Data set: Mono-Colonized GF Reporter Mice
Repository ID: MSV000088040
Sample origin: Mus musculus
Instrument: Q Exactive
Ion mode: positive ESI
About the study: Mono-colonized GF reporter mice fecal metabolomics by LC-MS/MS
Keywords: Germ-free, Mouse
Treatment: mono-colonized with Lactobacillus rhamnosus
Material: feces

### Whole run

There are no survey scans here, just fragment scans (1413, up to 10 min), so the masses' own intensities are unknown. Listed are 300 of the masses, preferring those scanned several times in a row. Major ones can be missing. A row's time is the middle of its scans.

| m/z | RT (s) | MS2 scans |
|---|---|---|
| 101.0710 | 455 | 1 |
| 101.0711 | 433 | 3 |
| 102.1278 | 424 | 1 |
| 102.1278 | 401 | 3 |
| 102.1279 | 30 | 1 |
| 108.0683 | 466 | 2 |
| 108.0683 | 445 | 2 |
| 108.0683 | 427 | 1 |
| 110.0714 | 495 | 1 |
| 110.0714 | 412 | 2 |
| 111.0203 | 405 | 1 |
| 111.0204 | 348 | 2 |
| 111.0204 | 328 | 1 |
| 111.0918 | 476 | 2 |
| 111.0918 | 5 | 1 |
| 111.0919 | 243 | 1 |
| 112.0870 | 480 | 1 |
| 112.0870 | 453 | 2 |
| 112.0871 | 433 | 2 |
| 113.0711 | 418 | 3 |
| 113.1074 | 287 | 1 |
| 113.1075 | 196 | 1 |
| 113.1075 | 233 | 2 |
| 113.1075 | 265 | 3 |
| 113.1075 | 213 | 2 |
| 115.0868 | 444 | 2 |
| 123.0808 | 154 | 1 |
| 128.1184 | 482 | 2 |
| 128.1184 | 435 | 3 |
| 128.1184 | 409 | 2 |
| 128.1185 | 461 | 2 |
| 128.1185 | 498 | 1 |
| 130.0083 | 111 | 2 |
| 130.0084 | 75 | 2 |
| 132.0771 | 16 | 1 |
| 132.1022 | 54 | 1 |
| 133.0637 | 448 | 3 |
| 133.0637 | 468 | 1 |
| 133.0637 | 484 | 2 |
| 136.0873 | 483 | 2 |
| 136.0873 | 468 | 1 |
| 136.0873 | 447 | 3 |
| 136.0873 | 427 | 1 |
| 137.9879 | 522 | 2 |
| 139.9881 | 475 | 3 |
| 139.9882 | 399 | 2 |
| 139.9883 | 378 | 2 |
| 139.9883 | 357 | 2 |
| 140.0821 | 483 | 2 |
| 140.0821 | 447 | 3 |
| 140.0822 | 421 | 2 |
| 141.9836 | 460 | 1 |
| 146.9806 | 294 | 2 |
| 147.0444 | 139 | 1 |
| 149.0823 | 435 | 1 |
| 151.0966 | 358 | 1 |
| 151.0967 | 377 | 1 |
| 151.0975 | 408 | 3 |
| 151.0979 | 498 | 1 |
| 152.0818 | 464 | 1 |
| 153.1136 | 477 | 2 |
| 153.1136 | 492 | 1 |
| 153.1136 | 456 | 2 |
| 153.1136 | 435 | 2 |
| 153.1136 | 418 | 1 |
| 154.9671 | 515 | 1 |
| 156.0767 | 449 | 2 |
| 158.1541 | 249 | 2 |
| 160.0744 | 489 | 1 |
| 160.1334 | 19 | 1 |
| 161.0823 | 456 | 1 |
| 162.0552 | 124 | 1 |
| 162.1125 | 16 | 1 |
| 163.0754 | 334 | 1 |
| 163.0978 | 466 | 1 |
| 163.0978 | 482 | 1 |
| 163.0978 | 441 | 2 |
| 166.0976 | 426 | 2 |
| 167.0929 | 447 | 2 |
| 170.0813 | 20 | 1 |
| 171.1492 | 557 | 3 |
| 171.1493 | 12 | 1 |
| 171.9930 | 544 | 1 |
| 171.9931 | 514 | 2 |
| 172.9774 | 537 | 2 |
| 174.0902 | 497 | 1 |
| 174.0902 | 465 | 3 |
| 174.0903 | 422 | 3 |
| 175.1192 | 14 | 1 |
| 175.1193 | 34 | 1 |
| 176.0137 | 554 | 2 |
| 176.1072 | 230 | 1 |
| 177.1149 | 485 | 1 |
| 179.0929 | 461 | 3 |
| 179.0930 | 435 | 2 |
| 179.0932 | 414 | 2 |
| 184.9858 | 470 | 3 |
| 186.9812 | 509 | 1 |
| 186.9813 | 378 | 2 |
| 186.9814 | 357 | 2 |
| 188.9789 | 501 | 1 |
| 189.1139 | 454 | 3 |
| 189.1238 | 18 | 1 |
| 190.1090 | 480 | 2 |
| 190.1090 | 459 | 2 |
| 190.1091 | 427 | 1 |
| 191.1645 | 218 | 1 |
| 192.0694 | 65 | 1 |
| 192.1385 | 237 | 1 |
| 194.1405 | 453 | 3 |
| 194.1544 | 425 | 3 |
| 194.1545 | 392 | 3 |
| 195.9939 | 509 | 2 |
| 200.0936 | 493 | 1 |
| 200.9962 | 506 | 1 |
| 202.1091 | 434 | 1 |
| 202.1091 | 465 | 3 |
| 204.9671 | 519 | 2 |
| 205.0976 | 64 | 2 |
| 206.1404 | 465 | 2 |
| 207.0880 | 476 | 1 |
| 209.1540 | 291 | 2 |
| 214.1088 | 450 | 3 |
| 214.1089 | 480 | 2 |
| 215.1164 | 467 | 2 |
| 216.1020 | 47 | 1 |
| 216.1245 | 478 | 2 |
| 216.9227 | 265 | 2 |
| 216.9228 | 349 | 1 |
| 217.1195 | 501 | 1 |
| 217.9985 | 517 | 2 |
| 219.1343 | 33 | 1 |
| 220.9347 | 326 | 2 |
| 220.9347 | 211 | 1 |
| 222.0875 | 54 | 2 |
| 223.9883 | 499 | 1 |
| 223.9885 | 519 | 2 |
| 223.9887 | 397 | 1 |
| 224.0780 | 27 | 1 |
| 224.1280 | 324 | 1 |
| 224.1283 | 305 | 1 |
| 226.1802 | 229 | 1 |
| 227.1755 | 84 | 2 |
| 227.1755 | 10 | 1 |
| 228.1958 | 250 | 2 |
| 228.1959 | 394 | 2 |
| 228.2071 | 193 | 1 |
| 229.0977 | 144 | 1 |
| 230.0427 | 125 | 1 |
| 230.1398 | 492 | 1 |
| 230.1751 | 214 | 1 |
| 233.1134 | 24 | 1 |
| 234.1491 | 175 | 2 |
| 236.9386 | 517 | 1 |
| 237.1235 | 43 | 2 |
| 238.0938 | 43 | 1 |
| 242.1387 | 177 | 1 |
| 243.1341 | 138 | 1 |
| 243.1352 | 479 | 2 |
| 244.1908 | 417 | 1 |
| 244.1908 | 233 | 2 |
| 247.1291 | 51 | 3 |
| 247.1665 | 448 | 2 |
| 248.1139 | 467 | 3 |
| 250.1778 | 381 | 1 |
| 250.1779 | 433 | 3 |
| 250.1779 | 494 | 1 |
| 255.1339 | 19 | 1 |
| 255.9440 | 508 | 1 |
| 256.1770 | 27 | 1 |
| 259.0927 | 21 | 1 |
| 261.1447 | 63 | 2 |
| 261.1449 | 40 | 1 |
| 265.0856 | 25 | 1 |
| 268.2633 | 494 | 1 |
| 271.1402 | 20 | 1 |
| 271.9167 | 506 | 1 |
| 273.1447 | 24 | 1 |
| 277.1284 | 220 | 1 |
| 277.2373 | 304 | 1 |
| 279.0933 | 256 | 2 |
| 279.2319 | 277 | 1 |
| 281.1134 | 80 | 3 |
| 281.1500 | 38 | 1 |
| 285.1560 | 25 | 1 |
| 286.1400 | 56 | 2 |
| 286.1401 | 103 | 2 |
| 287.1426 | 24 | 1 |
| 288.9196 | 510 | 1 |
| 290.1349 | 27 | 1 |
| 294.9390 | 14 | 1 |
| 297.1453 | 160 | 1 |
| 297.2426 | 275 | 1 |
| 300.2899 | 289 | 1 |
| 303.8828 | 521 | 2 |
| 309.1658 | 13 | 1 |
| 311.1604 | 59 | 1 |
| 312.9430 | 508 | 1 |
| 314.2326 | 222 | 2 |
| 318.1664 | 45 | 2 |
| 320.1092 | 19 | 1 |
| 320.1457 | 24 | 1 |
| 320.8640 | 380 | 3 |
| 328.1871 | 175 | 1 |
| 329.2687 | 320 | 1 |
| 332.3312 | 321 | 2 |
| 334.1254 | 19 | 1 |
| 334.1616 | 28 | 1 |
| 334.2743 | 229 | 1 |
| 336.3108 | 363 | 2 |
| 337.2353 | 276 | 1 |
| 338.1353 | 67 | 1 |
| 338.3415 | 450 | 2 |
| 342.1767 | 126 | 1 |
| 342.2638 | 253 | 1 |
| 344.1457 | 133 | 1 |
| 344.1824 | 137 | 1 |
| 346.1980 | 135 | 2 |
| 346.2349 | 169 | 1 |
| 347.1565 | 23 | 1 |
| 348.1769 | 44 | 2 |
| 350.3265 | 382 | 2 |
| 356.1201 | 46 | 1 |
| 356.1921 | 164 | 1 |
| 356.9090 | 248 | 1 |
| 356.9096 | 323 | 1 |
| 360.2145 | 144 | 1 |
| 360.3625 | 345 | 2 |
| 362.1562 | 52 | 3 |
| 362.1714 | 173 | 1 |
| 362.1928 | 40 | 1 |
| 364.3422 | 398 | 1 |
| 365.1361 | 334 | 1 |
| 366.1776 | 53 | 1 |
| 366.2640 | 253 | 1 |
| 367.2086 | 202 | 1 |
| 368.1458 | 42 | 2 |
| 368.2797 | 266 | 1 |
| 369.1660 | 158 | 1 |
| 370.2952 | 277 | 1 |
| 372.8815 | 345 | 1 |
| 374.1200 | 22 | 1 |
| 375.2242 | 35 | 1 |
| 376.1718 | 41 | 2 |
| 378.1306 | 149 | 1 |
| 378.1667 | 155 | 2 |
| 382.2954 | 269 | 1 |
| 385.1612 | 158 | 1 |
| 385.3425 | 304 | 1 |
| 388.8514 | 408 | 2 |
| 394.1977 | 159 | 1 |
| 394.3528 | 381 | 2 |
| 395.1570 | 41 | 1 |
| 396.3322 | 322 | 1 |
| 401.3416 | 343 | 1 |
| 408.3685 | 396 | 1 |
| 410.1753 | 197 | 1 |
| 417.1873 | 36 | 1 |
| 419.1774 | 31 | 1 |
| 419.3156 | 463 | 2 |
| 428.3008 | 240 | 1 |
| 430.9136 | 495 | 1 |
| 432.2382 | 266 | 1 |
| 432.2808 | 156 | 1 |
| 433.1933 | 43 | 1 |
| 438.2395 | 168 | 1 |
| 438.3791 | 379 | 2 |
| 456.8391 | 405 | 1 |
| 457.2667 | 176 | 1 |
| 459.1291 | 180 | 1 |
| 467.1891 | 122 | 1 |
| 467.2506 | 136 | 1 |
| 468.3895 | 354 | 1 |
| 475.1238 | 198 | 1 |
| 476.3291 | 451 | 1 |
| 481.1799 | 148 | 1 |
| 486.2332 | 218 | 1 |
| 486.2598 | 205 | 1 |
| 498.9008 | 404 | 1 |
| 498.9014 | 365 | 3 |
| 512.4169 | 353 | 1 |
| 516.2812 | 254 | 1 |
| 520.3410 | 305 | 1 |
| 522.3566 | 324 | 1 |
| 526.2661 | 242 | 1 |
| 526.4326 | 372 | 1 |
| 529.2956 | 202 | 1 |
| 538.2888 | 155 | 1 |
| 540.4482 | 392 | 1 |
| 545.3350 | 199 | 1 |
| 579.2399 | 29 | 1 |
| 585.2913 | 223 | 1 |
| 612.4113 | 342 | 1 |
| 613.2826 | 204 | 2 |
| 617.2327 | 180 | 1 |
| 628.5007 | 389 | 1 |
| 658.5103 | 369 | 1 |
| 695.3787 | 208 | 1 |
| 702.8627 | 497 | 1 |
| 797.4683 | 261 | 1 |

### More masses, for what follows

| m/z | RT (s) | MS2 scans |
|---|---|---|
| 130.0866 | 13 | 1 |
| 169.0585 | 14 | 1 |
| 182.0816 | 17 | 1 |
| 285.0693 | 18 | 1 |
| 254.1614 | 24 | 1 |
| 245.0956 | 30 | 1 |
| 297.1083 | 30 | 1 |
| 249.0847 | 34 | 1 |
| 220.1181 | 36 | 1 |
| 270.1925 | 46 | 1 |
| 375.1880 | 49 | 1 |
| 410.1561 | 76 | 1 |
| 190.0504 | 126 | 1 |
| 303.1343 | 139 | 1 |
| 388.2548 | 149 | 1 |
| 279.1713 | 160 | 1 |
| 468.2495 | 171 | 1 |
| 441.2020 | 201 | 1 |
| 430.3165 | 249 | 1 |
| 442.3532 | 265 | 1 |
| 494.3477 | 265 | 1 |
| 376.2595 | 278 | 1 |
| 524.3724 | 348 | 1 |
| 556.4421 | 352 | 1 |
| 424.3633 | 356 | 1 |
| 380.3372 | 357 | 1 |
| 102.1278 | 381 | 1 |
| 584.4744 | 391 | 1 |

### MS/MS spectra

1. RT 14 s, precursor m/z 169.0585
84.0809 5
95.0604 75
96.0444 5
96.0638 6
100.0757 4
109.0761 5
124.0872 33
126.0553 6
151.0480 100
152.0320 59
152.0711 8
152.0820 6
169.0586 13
[M+Na]+ of C5H10N2O3; best candidate, uncertain: Glutamine, NC(=O)CCC(N)C(=O)O. Estimated probability 0.54.
Chance of each structure for C5H10N2O3 [M+Na]+: Glutamine, NC(=O)CCC(N)C(=O)O 0.54; Isoglutamine, NC(=O)C(N)CCC(=O)O 0.03; other 0.43
Annotated peaks: 95.0604: C5H7N2+; 96.0444: C5H6NO+; 100.0757: C5H10NO+ (NNaO2 lost); 151.0480: C5H8N2NaO2+ (H2O lost); 152.0320: C5H7NNaO3+ (NH3 lost); 169.0586: C5H10N2NaO3+ (precursor)

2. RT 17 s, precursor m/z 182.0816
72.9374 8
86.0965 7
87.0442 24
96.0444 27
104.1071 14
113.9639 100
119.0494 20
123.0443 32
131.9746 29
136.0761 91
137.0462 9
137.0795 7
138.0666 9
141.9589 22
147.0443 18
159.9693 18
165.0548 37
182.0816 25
[M+H]+ of C9H11NO3; best candidate, uncertain: Tyrosine, NC(Cc1ccc(O)cc1)C(=O)O. Estimated probability 0.67.
Chance of each structure for C9H11NO3 [M+H]+: Tyrosine, NC(Cc1ccc(O)cc1)C(=O)O 0.67; other 0.33
Annotated peaks: 87.0442: C4H7O2+ (C5H5NO lost); 96.0444: C5H6NO+ (C4H6O2 lost); 119.0494: C8H7O+ (CH5NO2 lost); 123.0443: C7H7O2+ (C2H5NO lost); 136.0761: C8H10NO+ (CH2O2 lost); 147.0443: C9H7O2+ (H2O + NH3 lost); 165.0548: C9H9O3+ (NH3 lost); 182.0816: C9H12NO3+ (precursor)

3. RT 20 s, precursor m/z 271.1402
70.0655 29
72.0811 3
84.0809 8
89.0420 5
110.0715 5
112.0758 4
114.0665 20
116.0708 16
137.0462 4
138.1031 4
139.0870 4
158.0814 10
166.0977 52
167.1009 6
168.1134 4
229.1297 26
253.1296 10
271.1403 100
[M+H]+ of C11H18N4O4; best candidate, uncertain: CC(=O)NC(CCCNc1nc(O)c(C)[nH]1)C(=O)O. Estimated probability 0.54. Class: Carboxylic acids and derivatives.
Chance of each structure for C11H18N4O4 [M+H]+: CC(=O)NC(CCCNc1nc(O)c(C)[nH]1)C(=O)O 0.54; other 0.46
Annotated peaks: 70.0655: C4H8N+; 72.0811: C4H10N+; 84.0809: C5H10N+; 110.0715: C5H8N3+; 112.0758: C6H10NO+; 114.0665: C4H8N3O+; 116.0708: C5H10NO2+; 137.0462: C5H5N4O+; 138.1031: C7H12N3+; 139.0870: C7H11N2O+; 158.0814: C7H12NO3+; 166.0977: C8H12N3O+; 168.1134: C8H14N3O+; 229.1297: C9H17N4O3+ (C2H2O lost); 253.1296: C11H17N4O3+ (H2O lost); 271.1403: C11H19N4O4+ (precursor)

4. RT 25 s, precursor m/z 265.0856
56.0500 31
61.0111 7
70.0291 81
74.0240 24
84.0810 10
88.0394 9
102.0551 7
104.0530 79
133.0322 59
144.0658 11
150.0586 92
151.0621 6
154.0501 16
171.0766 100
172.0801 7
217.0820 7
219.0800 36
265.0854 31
[M+H]+ of C9H16N2O5S, probably CSCCC(NC(=O)CC(N)C(=O)O)C(=O)O. Estimated probability 0.79.
Chance of each structure for C9H16N2O5S [M+H]+: CSCCC(NC(=O)CC(N)C(=O)O)C(=O)O 0.79; other 0.21
Annotated peaks: 56.0500: C3H6N+; 61.0111: C2H5S+; 70.0291: C3H4NO+; 74.0240: C2H4NO2+; 84.0810: C5H10N+; 88.0394: C3H6NO2+; 102.0551: C4H8NO2+; 104.0530: C4H10NS+; 133.0322: C5H9O2S+ from *C(CCSC)C(=O)O; 144.0658: C6H10NO3+; 150.0586: C5H12NO2S+ from *NC(CCSC)C(=O)O; 154.0501: C7H8NO3+; 171.0766: C7H11N2O3+ (C2H6O2S lost); 217.0820: C8H13N2O5+ (CH4S lost); 219.0800: C8H15N2O3S+ (CH2O2 lost); 265.0854: C9H17N2O5S+ (precursor)

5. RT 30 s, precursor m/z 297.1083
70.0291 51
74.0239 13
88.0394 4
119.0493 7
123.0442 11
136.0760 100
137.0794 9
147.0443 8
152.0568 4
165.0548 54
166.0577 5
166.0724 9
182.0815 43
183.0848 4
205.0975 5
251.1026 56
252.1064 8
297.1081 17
[M+H]+ of C13H16N2O6; best candidate, uncertain: NC(CC(=O)NC(Cc1ccc(O)cc1)C(=O)O)C(=O)O. Estimated probability 0.62.
Chance of each structure for C13H16N2O6 [M+H]+: NC(CC(=O)NC(Cc1ccc(O)cc1)C(=O)O)C(=O)O 0.62; Aspartyltyrosine, NC(CC(=O)O)C(=O)NC(Cc1ccc(O)cc1)C(=O)O 0.09; other 0.29
Annotated peaks: 70.0291: C3H4NO+; 74.0239: C2H4NO2+; 88.0394: C3H6NO2+; 119.0493: C8H7O+; 123.0442: C7H7O2+; 136.0760: C8H10NO+; 147.0443: C9H7O2+; 165.0548: C9H9O3+; 182.0815: C9H12NO3+; 205.0975: C11H13N2O2+ (C2H4O4 lost); 251.1026: C12H15N2O4+ (CH2O2 lost); 297.1081: C13H17N2O6+ (precursor)

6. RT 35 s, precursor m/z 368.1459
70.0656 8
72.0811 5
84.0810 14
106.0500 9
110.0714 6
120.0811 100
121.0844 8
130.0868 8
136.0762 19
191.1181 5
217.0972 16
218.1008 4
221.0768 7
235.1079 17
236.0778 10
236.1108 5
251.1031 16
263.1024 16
Likely Phe-Asp-Ser, NC(Cc1ccccc1)C(=O)NC(CC(=O)O)C(=O)NC(CO)C(=O)O or a close isomer (C16H21N3O7, [M+H]+). Estimated probability 0.74. Class: Polypeptides.
Annotated peaks: 70.0656: C4H8N+; 72.0811: C4H10N+; 84.0810: C5H10N+; 106.0500: C3H8NO3+; 110.0714: C5H8N3+; 120.0811: C8H10N+; 130.0868: C6H12NO2+; 136.0762: C8H10NO+; 191.1181: C11H15N2O+; 217.0972: C12H13N2O2+; 221.0768: C7H13N2O6+; 235.1079: C12H15N2O3+; 236.0778: C8H14NO7+; 251.1031: C12H15N2O4+; 263.1024: C13H15N2O4+

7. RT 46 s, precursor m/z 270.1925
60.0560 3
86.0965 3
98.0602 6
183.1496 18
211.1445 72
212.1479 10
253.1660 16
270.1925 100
Tentatively cyclo(L-Leu-Arg), CC(C)CC1NC(=O)C(CCCNC(=N)N)NC1=O or a related isomer (C12H23N5O2, [M+H]+). Estimated probability 0.51.
Chance of each structure for C12H23N5O2 [M+H]+: cyclo(L-Leu-Arg), CC(C)CC1NC(=O)C(CCCNC(=N)N)NC1=O 0.36; CCC(C)C1NC(=O)C(CCCNC(=N)N)NC1=O (in silico) 0.08; other 0.56
Annotated peaks: 86.0965: C5H12N+; 98.0602: C5H8NO+; 183.1496: C10H19N2O+ (C2H5N3O lost); 211.1445: C11H19N2O2+ (CH5N3 lost); 253.1660: C12H21N4O2+ (NH3 lost); 270.1925: C12H24N5O2+ (precursor)

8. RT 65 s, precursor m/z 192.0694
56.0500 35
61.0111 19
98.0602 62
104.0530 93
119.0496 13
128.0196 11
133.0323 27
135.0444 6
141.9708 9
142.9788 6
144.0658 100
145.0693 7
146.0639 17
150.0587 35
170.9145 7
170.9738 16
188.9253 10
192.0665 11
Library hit: N-acetyl-dl-methionine; C7H13NO3S; [M+H]+; CSCCC(N=C(C)O)C(=O)O. Ambiguous: CCCC(=O)NC(CS)C(=O)O fits too.
Annotated peaks: 56.0500: C3H6N+; 61.0111: C2H5S+; 98.0602: C5H8NO+ (C2H6O2S lost); 104.0530: C4H10NS+ (C3H4O3 lost); 133.0323: C5H9O2S+ (C2H5NO lost); 144.0658: C6H10NO3+ (CH4S lost); 146.0639: C6H12NOS+ (CH2O2 lost); 150.0587: C5H12NO2S+ (C2H2O lost)

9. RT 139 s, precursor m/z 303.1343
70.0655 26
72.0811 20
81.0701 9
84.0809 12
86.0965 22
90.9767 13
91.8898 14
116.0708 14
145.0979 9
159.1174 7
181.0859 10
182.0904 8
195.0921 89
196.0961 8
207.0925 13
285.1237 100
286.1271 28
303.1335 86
[M+H]+ of C16H18N2O4; best candidate, uncertain: Aspergillspin B, OCC(O)C(O)CC(O)c1nccc2c1[nH]c1ccccc12. Estimated probability 0.60.
Chance of each structure for C16H18N2O4 [M+H]+: Aspergillspin B, OCC(O)C(O)CC(O)c1nccc2c1[nH]c1ccccc12 0.60; other 0.40
Annotated peaks: 70.0655: C4H8N+; 72.0811: C4H10N+; 81.0701: C6H9+; 84.0809: C5H10N+; 86.0965: C5H12N+; 116.0708: C5H10NO2+; 145.0979: C6H13N2O2+; 159.1174: C12H15+; 181.0859: C10H13O3+; 195.0921: C13H11N2+; 207.0925: C14H11N2+; 285.1237: C16H17N2O3+ (H2O lost); 303.1335: C16H19N2O4+ (precursor)

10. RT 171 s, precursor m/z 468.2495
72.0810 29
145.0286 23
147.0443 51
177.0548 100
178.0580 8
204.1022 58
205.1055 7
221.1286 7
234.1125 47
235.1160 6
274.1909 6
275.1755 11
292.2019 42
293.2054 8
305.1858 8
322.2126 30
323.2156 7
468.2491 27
Tentatively COc1cc(C=CC(=O)NCCCCNCCCNC(=O)C=Cc2ccc(O)cc2)ccc1O or a related isomer (C26H33N3O5, [M+H]+). Estimated probability 0.52.
Chance of each structure for C26H33N3O5 [M+H]+: COc1cc(C=CC(=O)NCCCCNCCCNC(=O)C=Cc2ccc(O)cc2)ccc1O 0.04; COc1cc(C=CC(=O)NCCCN(CCCCN)C(=O)C=Cc2ccc(O)cc2)ccc1O 0.04; COc1cc(C=CC(=O)NCCCNCCCCNC(=O)C=Cc2ccc(O)cc2)ccc1O 0.03; COc1cc(C=CC(=O)N(CCCCN)CCCNC(=O)C=Cc2ccc(O)cc2)ccc1O 0.03; other 0.86
Annotated peaks: 72.0810: C4H10N+; 145.0286: C9H5O2+; 147.0443: C9H7O2+; 177.0548: C10H9O3+; 204.1022: C12H14NO2+; 221.1286: C12H17N2O2+; 234.1125: C13H16NO3+; 274.1909: C16H24N3O+; 275.1755: C16H23N2O2+; 292.2019: C16H26N3O2+; 305.1858: C17H25N2O3+; 322.2126: C17H28N3O3+; 468.2491: C26H34N3O5+ (precursor)

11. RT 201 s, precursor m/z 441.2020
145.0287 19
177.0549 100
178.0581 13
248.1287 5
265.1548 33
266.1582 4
C24H28N2O6, [M+H]+: Diferuloyl putrescine or an isomer (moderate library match). N(CCCCNC(=O)C=Cc1ccc(O)c(OC)c1)C(=O)C=Cc1ccc(O)c(OC)c1.
Annotated peaks: 145.0287: C9H5O2+; 177.0549: C10H9O3+; 248.1287: C14H18NO3+; 265.1548: C14H21N2O3+

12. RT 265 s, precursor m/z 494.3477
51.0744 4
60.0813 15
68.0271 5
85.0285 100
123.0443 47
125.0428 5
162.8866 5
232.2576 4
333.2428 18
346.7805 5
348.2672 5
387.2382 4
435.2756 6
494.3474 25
[M+H]+ of CAR 21:4;O2, C28H47NO6 (rule-based lipid annotation).
Annotated peaks: 60.0813: C3H10N+; 85.0285: C4H5O2+; 123.0443: C7H7O2+; 333.2428: C21H33O3+; 435.2756: C25H39O6+ (C3H9N lost); 494.3474: C28H48NO6+ (precursor)

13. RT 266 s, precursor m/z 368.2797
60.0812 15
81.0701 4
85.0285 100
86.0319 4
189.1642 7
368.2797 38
CAR 14:2, C21H37NO4, [M+H]+; acylcarnitine by its class-specific fragments.
Annotated peaks: 60.0812: C3H10N+; 81.0701: C6H9+; 85.0285: C4H5O2+; 189.1642: C14H21+; 368.2797: C21H38NO4+ (precursor)

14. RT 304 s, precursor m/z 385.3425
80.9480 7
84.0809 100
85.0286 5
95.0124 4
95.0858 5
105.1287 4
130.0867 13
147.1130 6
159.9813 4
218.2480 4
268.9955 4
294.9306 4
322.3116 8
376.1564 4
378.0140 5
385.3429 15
Likely Ornithine-C17:0, CCCCCCCCCCCCCCCCC(=O)NC(CCCN)C(=O)O or a close isomer (C22H44N2O3, [M+H]+). Estimated probability 0.81.
Annotated peaks: 84.0809: C5H10N+; 85.0286: C4H5O2+; 95.0124: C5H3O2+; 95.0858: C7H11+; 130.0867: C6H12NO2+; 147.1130: C6H15N2O2+; 322.3116: C21H40NO+ (CH5NO2 lost); 385.3429: C22H45N2O3+ (precursor)

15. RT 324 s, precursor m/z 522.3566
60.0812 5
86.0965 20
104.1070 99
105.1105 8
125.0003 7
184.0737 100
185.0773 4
lysophosphatidylcholine; LPC 18:1; C26H52NO7P; [M+H]+.
Annotated peaks: 60.0812: C3H10N+; 86.0965: C5H12N+; 104.1070: C5H14NO+; 125.0003: C2H6O4P+; 184.0737: C5H15NO4P+

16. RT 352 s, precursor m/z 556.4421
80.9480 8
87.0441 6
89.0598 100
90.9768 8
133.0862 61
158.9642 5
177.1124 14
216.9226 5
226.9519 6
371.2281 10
Likely Octaethylene glycol monododecyl ether, CCCCCCCCCCCCOCCOCCOCCOCCOCCOCCOCCOCCO or a close isomer (C28H58O9, [M+NH4]+). Estimated probability 0.72.
Annotated peaks: 87.0441: C4H7O2+; 89.0598: C4H9O2+; 133.0862: C6H13O3+; 177.1124: C8H17O4+; 371.2281: C16H35O9+

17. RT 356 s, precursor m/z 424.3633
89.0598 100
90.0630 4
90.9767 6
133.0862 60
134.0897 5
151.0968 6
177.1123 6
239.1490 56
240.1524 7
Likely Laureth-5, CCCCCCCCCCCCOCCOCCOCCOCCOCCO or a close isomer (C22H46O6, [M+NH4]+). Estimated probability 0.78.
Chance of each structure for C22H46O6 [M+NH4]+: Laureth-5, CCCCCCCCCCCCOCCOCCOCCOCCOCCO 0.49; CCCCCCCCCCC(C)OCCOCCOCCOCCOCCO 0.17; CCCCCCCCCC(CC)OCCOCCOCCOCCOCCO 0.09; CCCCCCCC(CCCC)OCCOCCOCCOCCOCCO 0.04; other 0.21
Annotated peaks: 151.0968: C6H15O4+; 239.1490: C10H23O6+

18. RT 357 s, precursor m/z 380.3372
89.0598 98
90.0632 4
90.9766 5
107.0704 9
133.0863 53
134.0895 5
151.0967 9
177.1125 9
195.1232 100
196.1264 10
Tentatively 3,6,9,12-Tetraoxatetracosan-1-ol, CCCCCCCCCCCCOCCOCCOCCOCCO or a related isomer (C20H42O5, [M+NH4]+). Estimated probability 0.69.
Annotated peaks: 107.0704: C4H11O3+; 151.0967: C6H15O4+; 195.1232: C8H19O5+

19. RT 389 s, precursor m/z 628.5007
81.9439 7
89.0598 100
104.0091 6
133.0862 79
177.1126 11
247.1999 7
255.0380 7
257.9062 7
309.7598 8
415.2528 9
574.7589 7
Tentatively CCCCCCCCCCCCCCOCCOCCOCCOCCOCCOCCOCCOCCOCCO or a related isomer (C32H66O10, [M+NH4]+). Estimated probability 0.64.
Annotated peaks: 89.0598: C4H9O2+; 133.0862: C6H13O3+; 177.1126: C8H17O4+; 415.2528: C18H39O10+

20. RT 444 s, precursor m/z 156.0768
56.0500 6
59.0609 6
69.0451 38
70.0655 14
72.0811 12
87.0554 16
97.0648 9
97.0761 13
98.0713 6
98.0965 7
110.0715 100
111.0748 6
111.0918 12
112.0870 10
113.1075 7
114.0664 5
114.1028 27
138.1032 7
[M+H]+ of C6H9N3O2; best candidate, uncertain: histidine, NC(Cc1c[nH]cn1)C(=O)O. Estimated probability 0.63.
Chance of each structure for C6H9N3O2 [M+H]+: histidine, NC(Cc1c[nH]cn1)C(=O)O 0.63; other 0.37
Annotated peaks: 56.0500: C3H6N+; 59.0609: C2H7N2+ (C4H3NO2 lost); 69.0451: C3H5N2+ (C3H5NO2 lost); 70.0655: C4H8N+ (C2H2N2O2 lost); 72.0811: C4H10N+ (C2N2O2 lost); 87.0554: C3H7N2O+ (C3H3NO lost); 97.0761: C5H9N2+ (CHNO2 lost); 98.0713: C4H8N3+ (C2H2O2 lost); 110.0715: C5H8N3+ (CH2O2 lost); 112.0870: C5H10N3+ (CO2 lost); 114.0664: C4H8N3O+ (C2H2O lost)

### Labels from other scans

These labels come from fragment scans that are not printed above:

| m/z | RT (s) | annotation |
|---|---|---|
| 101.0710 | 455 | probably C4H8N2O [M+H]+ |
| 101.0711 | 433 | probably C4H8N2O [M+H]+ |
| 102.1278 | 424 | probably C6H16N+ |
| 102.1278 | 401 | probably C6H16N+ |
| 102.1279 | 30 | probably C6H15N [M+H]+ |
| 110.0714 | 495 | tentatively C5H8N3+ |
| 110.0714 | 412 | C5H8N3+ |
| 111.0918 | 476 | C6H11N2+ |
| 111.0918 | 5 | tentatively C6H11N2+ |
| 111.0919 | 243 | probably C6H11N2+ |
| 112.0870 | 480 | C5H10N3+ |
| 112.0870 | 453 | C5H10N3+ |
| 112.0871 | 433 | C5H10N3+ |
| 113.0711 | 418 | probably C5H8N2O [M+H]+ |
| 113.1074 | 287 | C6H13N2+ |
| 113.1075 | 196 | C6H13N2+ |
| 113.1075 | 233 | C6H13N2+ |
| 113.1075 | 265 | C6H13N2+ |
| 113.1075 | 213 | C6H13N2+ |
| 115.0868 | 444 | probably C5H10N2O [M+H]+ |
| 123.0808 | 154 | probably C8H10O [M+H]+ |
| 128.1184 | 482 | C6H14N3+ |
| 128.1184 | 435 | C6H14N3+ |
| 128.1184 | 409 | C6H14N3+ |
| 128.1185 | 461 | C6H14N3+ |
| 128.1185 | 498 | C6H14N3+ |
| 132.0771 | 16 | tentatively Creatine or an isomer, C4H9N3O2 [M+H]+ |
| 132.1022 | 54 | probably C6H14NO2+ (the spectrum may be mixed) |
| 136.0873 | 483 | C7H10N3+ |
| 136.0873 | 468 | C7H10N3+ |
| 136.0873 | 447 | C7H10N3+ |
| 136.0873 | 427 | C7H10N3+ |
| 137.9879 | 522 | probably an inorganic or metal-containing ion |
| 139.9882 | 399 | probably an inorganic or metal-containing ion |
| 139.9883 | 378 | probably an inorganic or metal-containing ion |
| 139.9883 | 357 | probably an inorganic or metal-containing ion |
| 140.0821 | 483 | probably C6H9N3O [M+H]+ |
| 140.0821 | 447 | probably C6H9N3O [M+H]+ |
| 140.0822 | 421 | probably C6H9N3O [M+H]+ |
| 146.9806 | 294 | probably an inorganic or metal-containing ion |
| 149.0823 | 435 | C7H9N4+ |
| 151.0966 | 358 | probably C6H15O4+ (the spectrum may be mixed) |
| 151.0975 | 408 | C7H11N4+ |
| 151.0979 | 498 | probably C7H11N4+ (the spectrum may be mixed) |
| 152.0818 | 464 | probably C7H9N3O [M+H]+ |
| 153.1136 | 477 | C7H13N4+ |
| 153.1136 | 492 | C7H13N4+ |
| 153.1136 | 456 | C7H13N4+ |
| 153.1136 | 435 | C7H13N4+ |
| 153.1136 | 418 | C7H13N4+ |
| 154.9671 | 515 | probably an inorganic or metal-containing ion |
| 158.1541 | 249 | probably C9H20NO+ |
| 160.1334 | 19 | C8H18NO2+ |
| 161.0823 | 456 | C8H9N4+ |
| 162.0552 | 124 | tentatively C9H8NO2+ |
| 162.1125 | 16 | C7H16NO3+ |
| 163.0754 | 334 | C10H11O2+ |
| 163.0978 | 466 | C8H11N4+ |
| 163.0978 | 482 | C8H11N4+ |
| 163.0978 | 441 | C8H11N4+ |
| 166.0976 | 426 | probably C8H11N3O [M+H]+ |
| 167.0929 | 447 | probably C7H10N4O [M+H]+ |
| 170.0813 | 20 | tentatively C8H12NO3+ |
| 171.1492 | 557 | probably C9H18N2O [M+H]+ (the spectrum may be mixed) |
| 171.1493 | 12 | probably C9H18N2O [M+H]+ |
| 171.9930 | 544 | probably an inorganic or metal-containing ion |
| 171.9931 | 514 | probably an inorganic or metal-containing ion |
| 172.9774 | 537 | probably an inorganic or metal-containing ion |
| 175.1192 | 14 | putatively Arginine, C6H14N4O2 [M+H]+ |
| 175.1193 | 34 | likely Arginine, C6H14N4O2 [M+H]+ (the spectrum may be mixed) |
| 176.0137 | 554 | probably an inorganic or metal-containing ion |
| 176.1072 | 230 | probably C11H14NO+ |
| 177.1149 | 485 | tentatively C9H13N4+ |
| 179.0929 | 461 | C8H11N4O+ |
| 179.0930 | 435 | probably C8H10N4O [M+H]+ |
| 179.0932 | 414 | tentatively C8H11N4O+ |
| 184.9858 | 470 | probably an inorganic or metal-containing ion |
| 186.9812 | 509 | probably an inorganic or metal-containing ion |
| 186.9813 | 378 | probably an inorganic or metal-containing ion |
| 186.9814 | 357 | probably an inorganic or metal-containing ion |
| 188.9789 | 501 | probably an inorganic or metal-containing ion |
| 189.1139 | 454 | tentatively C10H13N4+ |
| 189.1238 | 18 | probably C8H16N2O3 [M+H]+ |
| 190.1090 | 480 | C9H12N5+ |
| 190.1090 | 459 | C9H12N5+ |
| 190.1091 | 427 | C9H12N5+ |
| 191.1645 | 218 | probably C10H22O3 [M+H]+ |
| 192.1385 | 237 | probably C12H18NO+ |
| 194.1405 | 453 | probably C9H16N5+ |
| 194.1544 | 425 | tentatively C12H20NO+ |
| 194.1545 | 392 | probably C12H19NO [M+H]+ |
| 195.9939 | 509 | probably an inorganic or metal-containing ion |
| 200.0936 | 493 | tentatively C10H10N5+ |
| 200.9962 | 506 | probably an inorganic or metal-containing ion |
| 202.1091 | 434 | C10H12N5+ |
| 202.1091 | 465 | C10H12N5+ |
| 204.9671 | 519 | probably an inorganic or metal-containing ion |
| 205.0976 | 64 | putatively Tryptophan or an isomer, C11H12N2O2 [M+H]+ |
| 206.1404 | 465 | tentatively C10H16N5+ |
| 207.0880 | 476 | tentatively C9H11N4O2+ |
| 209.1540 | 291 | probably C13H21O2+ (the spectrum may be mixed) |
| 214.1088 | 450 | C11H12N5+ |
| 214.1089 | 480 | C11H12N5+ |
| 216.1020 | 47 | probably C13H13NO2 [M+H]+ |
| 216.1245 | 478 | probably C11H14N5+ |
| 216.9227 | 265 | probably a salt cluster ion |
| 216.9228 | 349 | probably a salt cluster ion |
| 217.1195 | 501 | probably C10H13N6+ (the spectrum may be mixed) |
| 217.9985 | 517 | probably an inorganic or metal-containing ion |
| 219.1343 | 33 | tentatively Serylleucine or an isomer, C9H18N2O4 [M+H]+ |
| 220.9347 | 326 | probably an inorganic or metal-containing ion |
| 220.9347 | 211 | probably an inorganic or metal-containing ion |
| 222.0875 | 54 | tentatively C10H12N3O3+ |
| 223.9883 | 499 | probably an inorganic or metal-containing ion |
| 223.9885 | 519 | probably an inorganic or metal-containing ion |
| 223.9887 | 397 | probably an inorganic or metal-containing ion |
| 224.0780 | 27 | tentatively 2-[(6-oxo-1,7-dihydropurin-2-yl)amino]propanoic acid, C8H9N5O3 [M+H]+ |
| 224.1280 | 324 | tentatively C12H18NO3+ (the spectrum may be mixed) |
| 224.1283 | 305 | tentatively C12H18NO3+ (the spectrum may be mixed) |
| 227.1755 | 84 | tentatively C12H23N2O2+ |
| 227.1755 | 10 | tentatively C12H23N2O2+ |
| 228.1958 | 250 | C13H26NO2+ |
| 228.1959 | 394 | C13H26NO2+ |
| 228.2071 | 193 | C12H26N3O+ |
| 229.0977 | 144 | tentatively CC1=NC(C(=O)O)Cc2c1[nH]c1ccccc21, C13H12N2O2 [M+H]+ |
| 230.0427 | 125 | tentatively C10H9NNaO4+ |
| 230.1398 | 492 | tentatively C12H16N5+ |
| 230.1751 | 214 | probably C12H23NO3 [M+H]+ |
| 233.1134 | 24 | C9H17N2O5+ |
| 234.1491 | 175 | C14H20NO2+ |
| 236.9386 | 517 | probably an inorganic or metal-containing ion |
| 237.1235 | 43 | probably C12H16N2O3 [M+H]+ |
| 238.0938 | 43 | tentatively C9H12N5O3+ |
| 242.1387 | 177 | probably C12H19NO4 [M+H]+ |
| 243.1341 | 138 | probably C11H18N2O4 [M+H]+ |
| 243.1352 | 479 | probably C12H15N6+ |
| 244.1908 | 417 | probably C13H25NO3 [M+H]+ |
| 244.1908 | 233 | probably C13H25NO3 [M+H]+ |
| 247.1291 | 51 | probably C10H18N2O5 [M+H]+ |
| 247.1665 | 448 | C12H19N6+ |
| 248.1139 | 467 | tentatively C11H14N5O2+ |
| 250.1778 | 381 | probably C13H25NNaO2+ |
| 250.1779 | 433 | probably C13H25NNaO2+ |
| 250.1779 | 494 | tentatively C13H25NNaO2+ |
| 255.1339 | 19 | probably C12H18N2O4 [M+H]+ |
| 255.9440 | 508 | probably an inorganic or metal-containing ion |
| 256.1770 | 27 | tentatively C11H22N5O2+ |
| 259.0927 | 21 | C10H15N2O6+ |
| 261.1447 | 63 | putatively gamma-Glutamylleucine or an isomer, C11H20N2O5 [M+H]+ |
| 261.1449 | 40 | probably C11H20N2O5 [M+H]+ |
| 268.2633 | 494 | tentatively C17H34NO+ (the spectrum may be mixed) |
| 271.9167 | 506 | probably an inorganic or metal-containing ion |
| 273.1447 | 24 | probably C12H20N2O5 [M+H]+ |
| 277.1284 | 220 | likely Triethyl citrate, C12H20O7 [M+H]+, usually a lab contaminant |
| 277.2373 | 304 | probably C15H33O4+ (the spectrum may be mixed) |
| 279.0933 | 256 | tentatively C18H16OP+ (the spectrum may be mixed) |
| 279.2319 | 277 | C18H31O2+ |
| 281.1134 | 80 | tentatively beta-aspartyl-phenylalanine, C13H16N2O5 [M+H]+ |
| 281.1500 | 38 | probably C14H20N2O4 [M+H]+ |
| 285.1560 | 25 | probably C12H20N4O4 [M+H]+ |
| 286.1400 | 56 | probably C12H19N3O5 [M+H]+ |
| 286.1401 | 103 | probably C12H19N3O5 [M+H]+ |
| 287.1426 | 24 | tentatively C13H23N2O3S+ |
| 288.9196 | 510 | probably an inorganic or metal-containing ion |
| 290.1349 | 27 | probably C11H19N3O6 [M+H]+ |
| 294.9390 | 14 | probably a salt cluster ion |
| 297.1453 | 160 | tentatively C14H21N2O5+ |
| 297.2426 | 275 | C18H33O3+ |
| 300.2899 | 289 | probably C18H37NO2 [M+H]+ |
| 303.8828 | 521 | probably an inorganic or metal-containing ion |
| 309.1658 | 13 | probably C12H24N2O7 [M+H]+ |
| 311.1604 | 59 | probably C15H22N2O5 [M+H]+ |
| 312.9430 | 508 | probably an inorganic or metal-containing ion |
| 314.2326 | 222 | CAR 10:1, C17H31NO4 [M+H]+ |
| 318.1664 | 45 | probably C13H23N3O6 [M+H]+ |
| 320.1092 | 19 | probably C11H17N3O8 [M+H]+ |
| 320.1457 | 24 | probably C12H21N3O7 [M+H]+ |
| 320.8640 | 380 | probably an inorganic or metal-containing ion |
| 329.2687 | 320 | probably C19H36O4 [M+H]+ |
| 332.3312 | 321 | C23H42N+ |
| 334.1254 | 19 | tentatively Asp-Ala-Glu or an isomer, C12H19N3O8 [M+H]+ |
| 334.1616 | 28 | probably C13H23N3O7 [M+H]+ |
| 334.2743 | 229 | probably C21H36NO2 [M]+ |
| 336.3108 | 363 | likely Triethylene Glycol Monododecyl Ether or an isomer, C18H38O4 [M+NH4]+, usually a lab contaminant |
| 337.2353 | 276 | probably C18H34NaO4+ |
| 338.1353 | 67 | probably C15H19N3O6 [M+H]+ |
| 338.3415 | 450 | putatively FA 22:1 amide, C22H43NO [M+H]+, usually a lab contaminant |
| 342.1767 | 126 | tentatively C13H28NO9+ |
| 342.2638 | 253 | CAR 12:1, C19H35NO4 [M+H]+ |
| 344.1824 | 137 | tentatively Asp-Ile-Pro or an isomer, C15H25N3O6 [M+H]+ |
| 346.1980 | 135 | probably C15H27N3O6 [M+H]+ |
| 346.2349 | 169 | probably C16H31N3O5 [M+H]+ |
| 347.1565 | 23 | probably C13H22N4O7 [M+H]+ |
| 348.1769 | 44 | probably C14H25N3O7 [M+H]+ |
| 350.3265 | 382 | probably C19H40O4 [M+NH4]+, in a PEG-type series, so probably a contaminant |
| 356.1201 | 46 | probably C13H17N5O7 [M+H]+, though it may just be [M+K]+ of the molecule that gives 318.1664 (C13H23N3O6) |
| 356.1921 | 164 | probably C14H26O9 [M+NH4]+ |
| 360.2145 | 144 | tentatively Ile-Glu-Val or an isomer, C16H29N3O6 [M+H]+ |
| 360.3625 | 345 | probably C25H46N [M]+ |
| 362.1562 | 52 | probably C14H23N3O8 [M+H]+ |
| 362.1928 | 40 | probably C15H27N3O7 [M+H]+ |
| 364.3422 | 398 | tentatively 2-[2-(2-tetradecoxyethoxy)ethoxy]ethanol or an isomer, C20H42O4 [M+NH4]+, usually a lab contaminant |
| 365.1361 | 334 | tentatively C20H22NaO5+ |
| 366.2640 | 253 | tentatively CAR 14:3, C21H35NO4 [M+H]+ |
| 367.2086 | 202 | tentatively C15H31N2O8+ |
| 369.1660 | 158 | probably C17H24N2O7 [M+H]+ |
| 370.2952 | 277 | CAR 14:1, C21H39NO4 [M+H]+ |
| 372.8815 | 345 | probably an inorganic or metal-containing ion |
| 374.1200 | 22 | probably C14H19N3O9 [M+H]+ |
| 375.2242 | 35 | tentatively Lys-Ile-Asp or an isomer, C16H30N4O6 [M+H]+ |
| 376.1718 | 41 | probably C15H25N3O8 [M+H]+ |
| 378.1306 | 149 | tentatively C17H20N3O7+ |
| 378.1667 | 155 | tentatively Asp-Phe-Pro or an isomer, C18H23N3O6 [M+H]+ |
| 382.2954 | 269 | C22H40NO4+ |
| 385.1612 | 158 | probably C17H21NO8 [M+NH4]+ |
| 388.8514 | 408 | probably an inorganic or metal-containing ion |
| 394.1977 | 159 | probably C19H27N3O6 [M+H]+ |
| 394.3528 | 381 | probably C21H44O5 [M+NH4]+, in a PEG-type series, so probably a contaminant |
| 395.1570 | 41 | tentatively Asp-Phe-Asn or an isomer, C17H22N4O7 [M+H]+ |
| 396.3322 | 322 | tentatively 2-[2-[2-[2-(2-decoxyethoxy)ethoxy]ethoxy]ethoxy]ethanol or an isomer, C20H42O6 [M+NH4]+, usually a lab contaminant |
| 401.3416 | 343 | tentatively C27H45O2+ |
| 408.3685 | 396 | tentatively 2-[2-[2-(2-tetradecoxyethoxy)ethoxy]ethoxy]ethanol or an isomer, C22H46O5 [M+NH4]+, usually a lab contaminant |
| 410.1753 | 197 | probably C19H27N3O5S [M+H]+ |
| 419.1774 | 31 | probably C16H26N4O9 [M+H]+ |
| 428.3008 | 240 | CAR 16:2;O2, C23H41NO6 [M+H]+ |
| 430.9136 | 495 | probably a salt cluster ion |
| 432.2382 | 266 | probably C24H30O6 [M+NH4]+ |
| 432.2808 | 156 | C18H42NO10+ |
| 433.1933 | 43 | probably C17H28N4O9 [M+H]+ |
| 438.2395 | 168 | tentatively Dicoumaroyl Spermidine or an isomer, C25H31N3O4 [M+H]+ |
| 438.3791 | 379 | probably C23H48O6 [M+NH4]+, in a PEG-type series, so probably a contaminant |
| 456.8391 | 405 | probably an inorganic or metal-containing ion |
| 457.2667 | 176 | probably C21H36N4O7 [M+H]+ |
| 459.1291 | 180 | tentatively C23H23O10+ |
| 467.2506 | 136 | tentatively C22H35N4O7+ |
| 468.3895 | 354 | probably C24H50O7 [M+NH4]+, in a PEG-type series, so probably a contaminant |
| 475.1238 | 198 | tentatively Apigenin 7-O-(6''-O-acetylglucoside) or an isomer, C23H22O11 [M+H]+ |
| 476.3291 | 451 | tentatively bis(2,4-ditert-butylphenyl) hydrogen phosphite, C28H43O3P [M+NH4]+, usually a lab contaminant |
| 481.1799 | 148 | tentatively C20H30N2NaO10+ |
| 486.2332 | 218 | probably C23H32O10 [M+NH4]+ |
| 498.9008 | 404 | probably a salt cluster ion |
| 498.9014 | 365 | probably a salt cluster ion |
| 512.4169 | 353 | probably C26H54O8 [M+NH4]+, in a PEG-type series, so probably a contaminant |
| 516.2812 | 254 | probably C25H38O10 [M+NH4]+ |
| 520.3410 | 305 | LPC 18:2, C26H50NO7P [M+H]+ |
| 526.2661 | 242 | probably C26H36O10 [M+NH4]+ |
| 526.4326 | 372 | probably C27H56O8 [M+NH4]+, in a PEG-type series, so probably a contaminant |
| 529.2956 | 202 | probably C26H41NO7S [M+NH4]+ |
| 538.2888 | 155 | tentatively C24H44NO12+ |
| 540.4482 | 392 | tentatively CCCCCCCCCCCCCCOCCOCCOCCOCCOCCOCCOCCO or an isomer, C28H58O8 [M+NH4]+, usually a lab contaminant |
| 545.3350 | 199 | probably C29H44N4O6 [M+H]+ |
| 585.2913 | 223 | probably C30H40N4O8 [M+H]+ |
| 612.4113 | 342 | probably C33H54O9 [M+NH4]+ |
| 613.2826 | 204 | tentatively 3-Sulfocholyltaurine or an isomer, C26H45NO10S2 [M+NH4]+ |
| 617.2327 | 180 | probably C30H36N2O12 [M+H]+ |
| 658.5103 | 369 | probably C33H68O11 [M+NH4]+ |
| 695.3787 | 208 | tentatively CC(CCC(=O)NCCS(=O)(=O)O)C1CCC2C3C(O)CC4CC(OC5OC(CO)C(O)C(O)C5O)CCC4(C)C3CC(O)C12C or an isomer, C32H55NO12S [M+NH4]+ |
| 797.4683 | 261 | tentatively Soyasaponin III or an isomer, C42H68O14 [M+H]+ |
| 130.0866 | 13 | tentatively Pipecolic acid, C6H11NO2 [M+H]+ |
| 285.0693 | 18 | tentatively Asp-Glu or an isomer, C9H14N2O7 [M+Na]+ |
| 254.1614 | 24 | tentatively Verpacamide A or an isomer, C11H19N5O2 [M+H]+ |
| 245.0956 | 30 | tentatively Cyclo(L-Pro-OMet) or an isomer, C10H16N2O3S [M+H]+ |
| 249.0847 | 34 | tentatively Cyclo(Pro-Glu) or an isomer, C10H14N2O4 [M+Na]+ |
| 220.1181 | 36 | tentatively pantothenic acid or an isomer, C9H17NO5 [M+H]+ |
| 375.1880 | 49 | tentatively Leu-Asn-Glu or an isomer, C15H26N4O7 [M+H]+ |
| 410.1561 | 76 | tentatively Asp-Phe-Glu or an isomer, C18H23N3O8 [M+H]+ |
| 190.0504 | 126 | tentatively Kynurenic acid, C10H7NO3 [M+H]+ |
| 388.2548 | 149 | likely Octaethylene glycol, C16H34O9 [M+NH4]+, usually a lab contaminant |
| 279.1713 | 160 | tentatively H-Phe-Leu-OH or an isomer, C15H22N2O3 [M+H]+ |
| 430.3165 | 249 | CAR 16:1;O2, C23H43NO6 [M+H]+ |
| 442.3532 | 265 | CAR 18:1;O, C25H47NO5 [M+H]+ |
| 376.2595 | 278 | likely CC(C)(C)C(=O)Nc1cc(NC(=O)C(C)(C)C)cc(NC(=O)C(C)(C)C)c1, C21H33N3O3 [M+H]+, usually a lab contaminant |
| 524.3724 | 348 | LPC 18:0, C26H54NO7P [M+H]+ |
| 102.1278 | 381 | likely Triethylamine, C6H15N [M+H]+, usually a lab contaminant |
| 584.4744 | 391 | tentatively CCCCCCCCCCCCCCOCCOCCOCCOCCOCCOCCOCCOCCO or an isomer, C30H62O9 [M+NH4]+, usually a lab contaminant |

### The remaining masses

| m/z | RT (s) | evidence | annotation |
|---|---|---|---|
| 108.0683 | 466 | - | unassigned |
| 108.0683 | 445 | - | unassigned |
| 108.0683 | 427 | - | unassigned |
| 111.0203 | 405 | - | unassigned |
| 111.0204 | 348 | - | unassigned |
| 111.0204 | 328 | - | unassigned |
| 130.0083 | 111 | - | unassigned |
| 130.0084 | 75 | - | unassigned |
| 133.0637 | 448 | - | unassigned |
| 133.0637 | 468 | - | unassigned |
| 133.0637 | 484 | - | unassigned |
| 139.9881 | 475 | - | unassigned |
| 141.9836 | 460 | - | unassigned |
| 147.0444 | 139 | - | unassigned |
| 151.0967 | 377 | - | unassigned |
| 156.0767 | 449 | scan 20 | tentatively histidine, C6H9N3O2 [M+H]+ |
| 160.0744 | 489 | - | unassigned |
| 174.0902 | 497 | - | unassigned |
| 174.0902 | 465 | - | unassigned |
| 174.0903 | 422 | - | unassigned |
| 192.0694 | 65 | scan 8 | putatively N-acetyl-dl-methionine or an isomer, C7H13NO3S [M+H]+ |
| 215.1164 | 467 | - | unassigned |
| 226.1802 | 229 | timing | probably [M+H-H2O]+ of the molecule that gives 244.1908 (C13H25NO3) |
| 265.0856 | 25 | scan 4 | likely CSCCC(NC(=O)CC(N)C(=O)O)C(=O)O, C9H16N2O5S [M+H]+ |
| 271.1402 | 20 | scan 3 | tentatively CC(=O)NC(CCCNc1nc(O)c(C)[nH]1)C(=O)O, C11H18N4O4 [M+H]+ |
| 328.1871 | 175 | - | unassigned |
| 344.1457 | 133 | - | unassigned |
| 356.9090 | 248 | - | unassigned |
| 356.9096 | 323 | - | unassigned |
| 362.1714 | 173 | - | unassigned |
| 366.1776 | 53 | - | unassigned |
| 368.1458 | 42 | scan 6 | likely Phe-Asp-Ser or an isomer, C16H21N3O7 [M+H]+ |
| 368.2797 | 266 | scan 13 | CAR 14:2, C21H37NO4 [M+H]+ |
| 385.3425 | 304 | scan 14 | likely Ornithine-C17:0 or an isomer, C22H44N2O3 [M+H]+ |
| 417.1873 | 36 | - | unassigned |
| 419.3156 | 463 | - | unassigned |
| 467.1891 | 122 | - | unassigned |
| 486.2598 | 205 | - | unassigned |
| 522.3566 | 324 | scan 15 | LPC 18:1, C26H52NO7P [M+H]+ |
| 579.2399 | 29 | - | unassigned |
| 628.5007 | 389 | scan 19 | tentatively CCCCCCCCCCCCCCOCCOCCOCCOCCOCCOCCOCCOCCOCCO or an isomer, C32H66O10 [M+NH4]+, usually a lab contaminant |
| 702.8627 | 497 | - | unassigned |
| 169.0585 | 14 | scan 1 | tentatively Glutamine, C5H10N2O3 [M+Na]+ |
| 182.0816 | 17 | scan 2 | tentatively Tyrosine, C9H11NO3 [M+H]+ |
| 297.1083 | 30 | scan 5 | tentatively NC(CC(=O)NC(Cc1ccc(O)cc1)C(=O)O)C(=O)O, C13H16N2O6 [M+H]+ |
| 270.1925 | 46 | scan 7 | tentatively cyclo(L-Leu-Arg) or an isomer, C12H23N5O2 [M+H]+ |
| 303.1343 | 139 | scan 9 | tentatively Aspergillspin B, C16H18N2O4 [M+H]+ |
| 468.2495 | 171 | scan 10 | tentatively COc1cc(C=CC(=O)NCCCCNCCCNC(=O)C=Cc2ccc(O)cc2)ccc1O or an isomer, C26H33N3O5 [M+H]+ |
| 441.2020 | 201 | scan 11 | tentatively Diferuloyl putrescine or an isomer, C24H28N2O6 [M+H]+ |
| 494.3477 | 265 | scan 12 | CAR 21:4;O2, C28H47NO6 [M+H]+ |
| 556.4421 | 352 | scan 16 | likely Octaethylene glycol monododecyl ether or an isomer, C28H58O9 [M+NH4]+, usually a lab contaminant |
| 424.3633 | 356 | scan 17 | likely Laureth-5 or an isomer, C22H46O6 [M+NH4]+, usually a lab contaminant |
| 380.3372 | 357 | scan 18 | tentatively 3,6,9,12-Tetraoxatetracosan-1-ol or an isomer, C20H42O5 [M+NH4]+, usually a lab contaminant |

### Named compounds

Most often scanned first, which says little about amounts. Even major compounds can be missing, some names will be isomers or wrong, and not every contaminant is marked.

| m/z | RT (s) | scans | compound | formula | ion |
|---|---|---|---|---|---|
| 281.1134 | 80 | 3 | tentatively beta-aspartyl-phenylalanine | C13H16N2O5 | [M+H]+ |
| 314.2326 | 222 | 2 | CAR 10:1 | C17H31NO4 | [M+H]+ |
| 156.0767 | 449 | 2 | tentatively histidine | C6H9N3O2 | [M+H]+ |
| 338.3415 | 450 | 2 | putatively FA 22:1 amide, usually a lab contaminant | C22H43NO | [M+H]+ |
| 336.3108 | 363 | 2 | likely Triethylene Glycol Monododecyl Ether or an isomer, usually a lab contaminant | C18H38O4 | [M+NH4]+ |
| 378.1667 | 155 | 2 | tentatively Asp-Phe-Pro or an isomer | C18H23N3O6 | [M+H]+ |
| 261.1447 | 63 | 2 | putatively gamma-Glutamylleucine or an isomer | C11H20N2O5 | [M+H]+ |
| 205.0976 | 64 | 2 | putatively Tryptophan or an isomer | C11H12N2O2 | [M+H]+ |
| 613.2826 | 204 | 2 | tentatively 3-Sulfocholyltaurine or an isomer | C26H45NO10S2 | [M+NH4]+ |
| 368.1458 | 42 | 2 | likely Phe-Asp-Ser or an isomer | C16H21N3O7 | [M+H]+ |
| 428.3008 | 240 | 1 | CAR 16:2;O2 | C23H41NO6 | [M+H]+ |
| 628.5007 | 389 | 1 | tentatively CCCCCCCCCCCCCCOCCOCCOCCOCCOCCOCCOCCOCCOCCO or an isomer, usually a lab contaminant | C32H66O10 | [M+NH4]+ |
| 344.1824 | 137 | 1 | tentatively Asp-Ile-Pro or an isomer | C15H25N3O6 | [M+H]+ |
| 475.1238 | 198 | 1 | tentatively Apigenin 7-O-(6''-O-acetylglucoside) or an isomer | C23H22O11 | [M+H]+ |
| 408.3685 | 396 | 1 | tentatively 2-[2-[2-(2-tetradecoxyethoxy)ethoxy]ethoxy]ethanol or an isomer, usually a lab contaminant | C22H46O5 | [M+NH4]+ |
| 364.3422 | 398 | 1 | tentatively 2-[2-(2-tetradecoxyethoxy)ethoxy]ethanol or an isomer, usually a lab contaminant | C20H42O4 | [M+NH4]+ |
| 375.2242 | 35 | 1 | tentatively Lys-Ile-Asp or an isomer | C16H30N4O6 | [M+H]+ |
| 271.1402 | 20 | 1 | tentatively CC(=O)NC(CCCNc1nc(O)c(C)[nH]1)C(=O)O | C11H18N4O4 | [M+H]+ |
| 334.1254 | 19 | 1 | tentatively Asp-Ala-Glu or an isomer | C12H19N3O8 | [M+H]+ |
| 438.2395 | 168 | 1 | tentatively Dicoumaroyl Spermidine or an isomer | C25H31N3O4 | [M+H]+ |
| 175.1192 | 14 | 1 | putatively Arginine | C6H14N4O2 | [M+H]+ |
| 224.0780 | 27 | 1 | tentatively 2-[(6-oxo-1,7-dihydropurin-2-yl)amino]propanoic acid | C8H9N5O3 | [M+H]+ |
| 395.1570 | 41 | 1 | tentatively Asp-Phe-Asn or an isomer | C17H22N4O7 | [M+H]+ |
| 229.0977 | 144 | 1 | tentatively CC1=NC(C(=O)O)Cc2c1[nH]c1ccccc21 | C13H12N2O2 | [M+H]+ |
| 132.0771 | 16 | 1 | tentatively Creatine or an isomer | C4H9N3O2 | [M+H]+ |
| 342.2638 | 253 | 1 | CAR 12:1 | C19H35NO4 | [M+H]+ |
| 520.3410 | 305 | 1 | LPC 18:2 | C26H50NO7P | [M+H]+ |
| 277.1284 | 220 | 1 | likely Triethyl citrate, usually a lab contaminant | C12H20O7 | [M+H]+ |
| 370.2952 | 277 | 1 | CAR 14:1 | C21H39NO4 | [M+H]+ |
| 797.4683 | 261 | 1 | tentatively Soyasaponin III or an isomer | C42H68O14 | [M+H]+ |
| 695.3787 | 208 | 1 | tentatively CC(CCC(=O)NCCS(=O)(=O)O)C1CCC2C3C(O)CC4CC(OC5OC(CO)C(O)C(O)C5O)CCC4(C)C3CC(O)C12C or an isomer | C32H55NO12S | [M+NH4]+ |
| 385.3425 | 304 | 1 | likely Ornithine-C17:0 or an isomer | C22H44N2O3 | [M+H]+ |
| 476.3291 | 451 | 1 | tentatively bis(2,4-ditert-butylphenyl) hydrogen phosphite, usually a lab contaminant | C28H43O3P | [M+NH4]+ |
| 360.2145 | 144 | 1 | tentatively Ile-Glu-Val or an isomer | C16H29N3O6 | [M+H]+ |
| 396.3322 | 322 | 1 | tentatively 2-[2-[2-[2-(2-decoxyethoxy)ethoxy]ethoxy]ethoxy]ethanol or an isomer, usually a lab contaminant | C20H42O6 | [M+NH4]+ |
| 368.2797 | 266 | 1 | CAR 14:2 | C21H37NO4 | [M+H]+ |
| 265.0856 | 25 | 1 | likely CSCCC(NC(=O)CC(N)C(=O)O)C(=O)O | C9H16N2O5S | [M+H]+ |
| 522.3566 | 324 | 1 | LPC 18:1 | C26H52NO7P | [M+H]+ |
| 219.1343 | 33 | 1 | tentatively Serylleucine or an isomer | C9H18N2O4 | [M+H]+ |
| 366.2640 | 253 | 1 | tentatively CAR 14:3 | C21H35NO4 | [M+H]+ |
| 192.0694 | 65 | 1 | putatively N-acetyl-dl-methionine or an isomer | C7H13NO3S | [M+H]+ |
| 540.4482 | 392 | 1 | tentatively CCCCCCCCCCCCCCOCCOCCOCCOCCOCCOCCOCCO or an isomer, usually a lab contaminant | C28H58O8 | [M+NH4]+ |
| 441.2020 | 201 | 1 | tentatively Diferuloyl putrescine or an isomer | C24H28N2O6 | [M+H]+ |
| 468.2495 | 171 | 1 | tentatively COc1cc(C=CC(=O)NCCCCNCCCNC(=O)C=Cc2ccc(O)cc2)ccc1O or an isomer | C26H33N3O5 | [M+H]+ |
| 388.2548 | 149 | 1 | likely Octaethylene glycol, usually a lab contaminant | C16H34O9 | [M+NH4]+ |
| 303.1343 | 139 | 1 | tentatively Aspergillspin B | C16H18N2O4 | [M+H]+ |
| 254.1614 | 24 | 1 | tentatively Verpacamide A or an isomer | C11H19N5O2 | [M+H]+ |
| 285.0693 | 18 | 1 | tentatively Asp-Glu or an isomer | C9H14N2O7 | [M+Na]+ |
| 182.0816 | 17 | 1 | tentatively Tyrosine | C9H11NO3 | [M+H]+ |
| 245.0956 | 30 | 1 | tentatively Cyclo(L-Pro-OMet) or an isomer | C10H16N2O3S | [M+H]+ |
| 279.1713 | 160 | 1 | tentatively H-Phe-Leu-OH or an isomer | C15H22N2O3 | [M+H]+ |
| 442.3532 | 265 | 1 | CAR 18:1;O | C25H47NO5 | [M+H]+ |
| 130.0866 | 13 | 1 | tentatively Pipecolic acid | C6H11NO2 | [M+H]+ |
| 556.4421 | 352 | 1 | likely Octaethylene glycol monododecyl ether or an isomer, usually a lab contaminant | C28H58O9 | [M+NH4]+ |
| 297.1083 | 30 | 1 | tentatively NC(CC(=O)NC(Cc1ccc(O)cc1)C(=O)O)C(=O)O | C13H16N2O6 | [M+H]+ |
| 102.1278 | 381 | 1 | likely Triethylamine, usually a lab contaminant | C6H15N | [M+H]+ |
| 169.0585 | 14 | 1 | tentatively Glutamine | C5H10N2O3 | [M+Na]+ |
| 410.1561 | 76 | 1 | tentatively Asp-Phe-Glu or an isomer | C18H23N3O8 | [M+H]+ |
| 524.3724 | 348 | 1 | LPC 18:0 | C26H54NO7P | [M+H]+ |
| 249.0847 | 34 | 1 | tentatively Cyclo(Pro-Glu) or an isomer | C10H14N2O4 | [M+Na]+ |
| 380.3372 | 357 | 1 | tentatively 3,6,9,12-Tetraoxatetracosan-1-ol or an isomer, usually a lab contaminant | C20H42O5 | [M+NH4]+ |
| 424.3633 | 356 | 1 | likely Laureth-5 or an isomer, usually a lab contaminant | C22H46O6 | [M+NH4]+ |
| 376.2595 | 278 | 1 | likely CC(C)(C)C(=O)Nc1cc(NC(=O)C(C)(C)C)cc(NC(=O)C(C)(C)C)c1, usually a lab contaminant | C21H33N3O3 | [M+H]+ |
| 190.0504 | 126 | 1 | tentatively Kynurenic acid | C10H7NO3 | [M+H]+ |
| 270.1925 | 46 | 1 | tentatively cyclo(L-Leu-Arg) or an isomer | C12H23N5O2 | [M+H]+ |
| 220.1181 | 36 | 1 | tentatively pantothenic acid or an isomer | C9H17NO5 | [M+H]+ |
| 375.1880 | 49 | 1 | tentatively Leu-Asn-Glu or an isomer | C15H26N4O7 | [M+H]+ |
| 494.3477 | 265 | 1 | CAR 21:4;O2 | C28H47NO6 | [M+H]+ |
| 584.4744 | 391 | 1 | tentatively CCCCCCCCCCCCCCOCCOCCOCCOCCOCCOCCOCCOCCO or an isomer, usually a lab contaminant | C30H62O9 | [M+NH4]+ |
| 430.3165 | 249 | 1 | CAR 16:1;O2 | C23H43NO6 | [M+H]+ |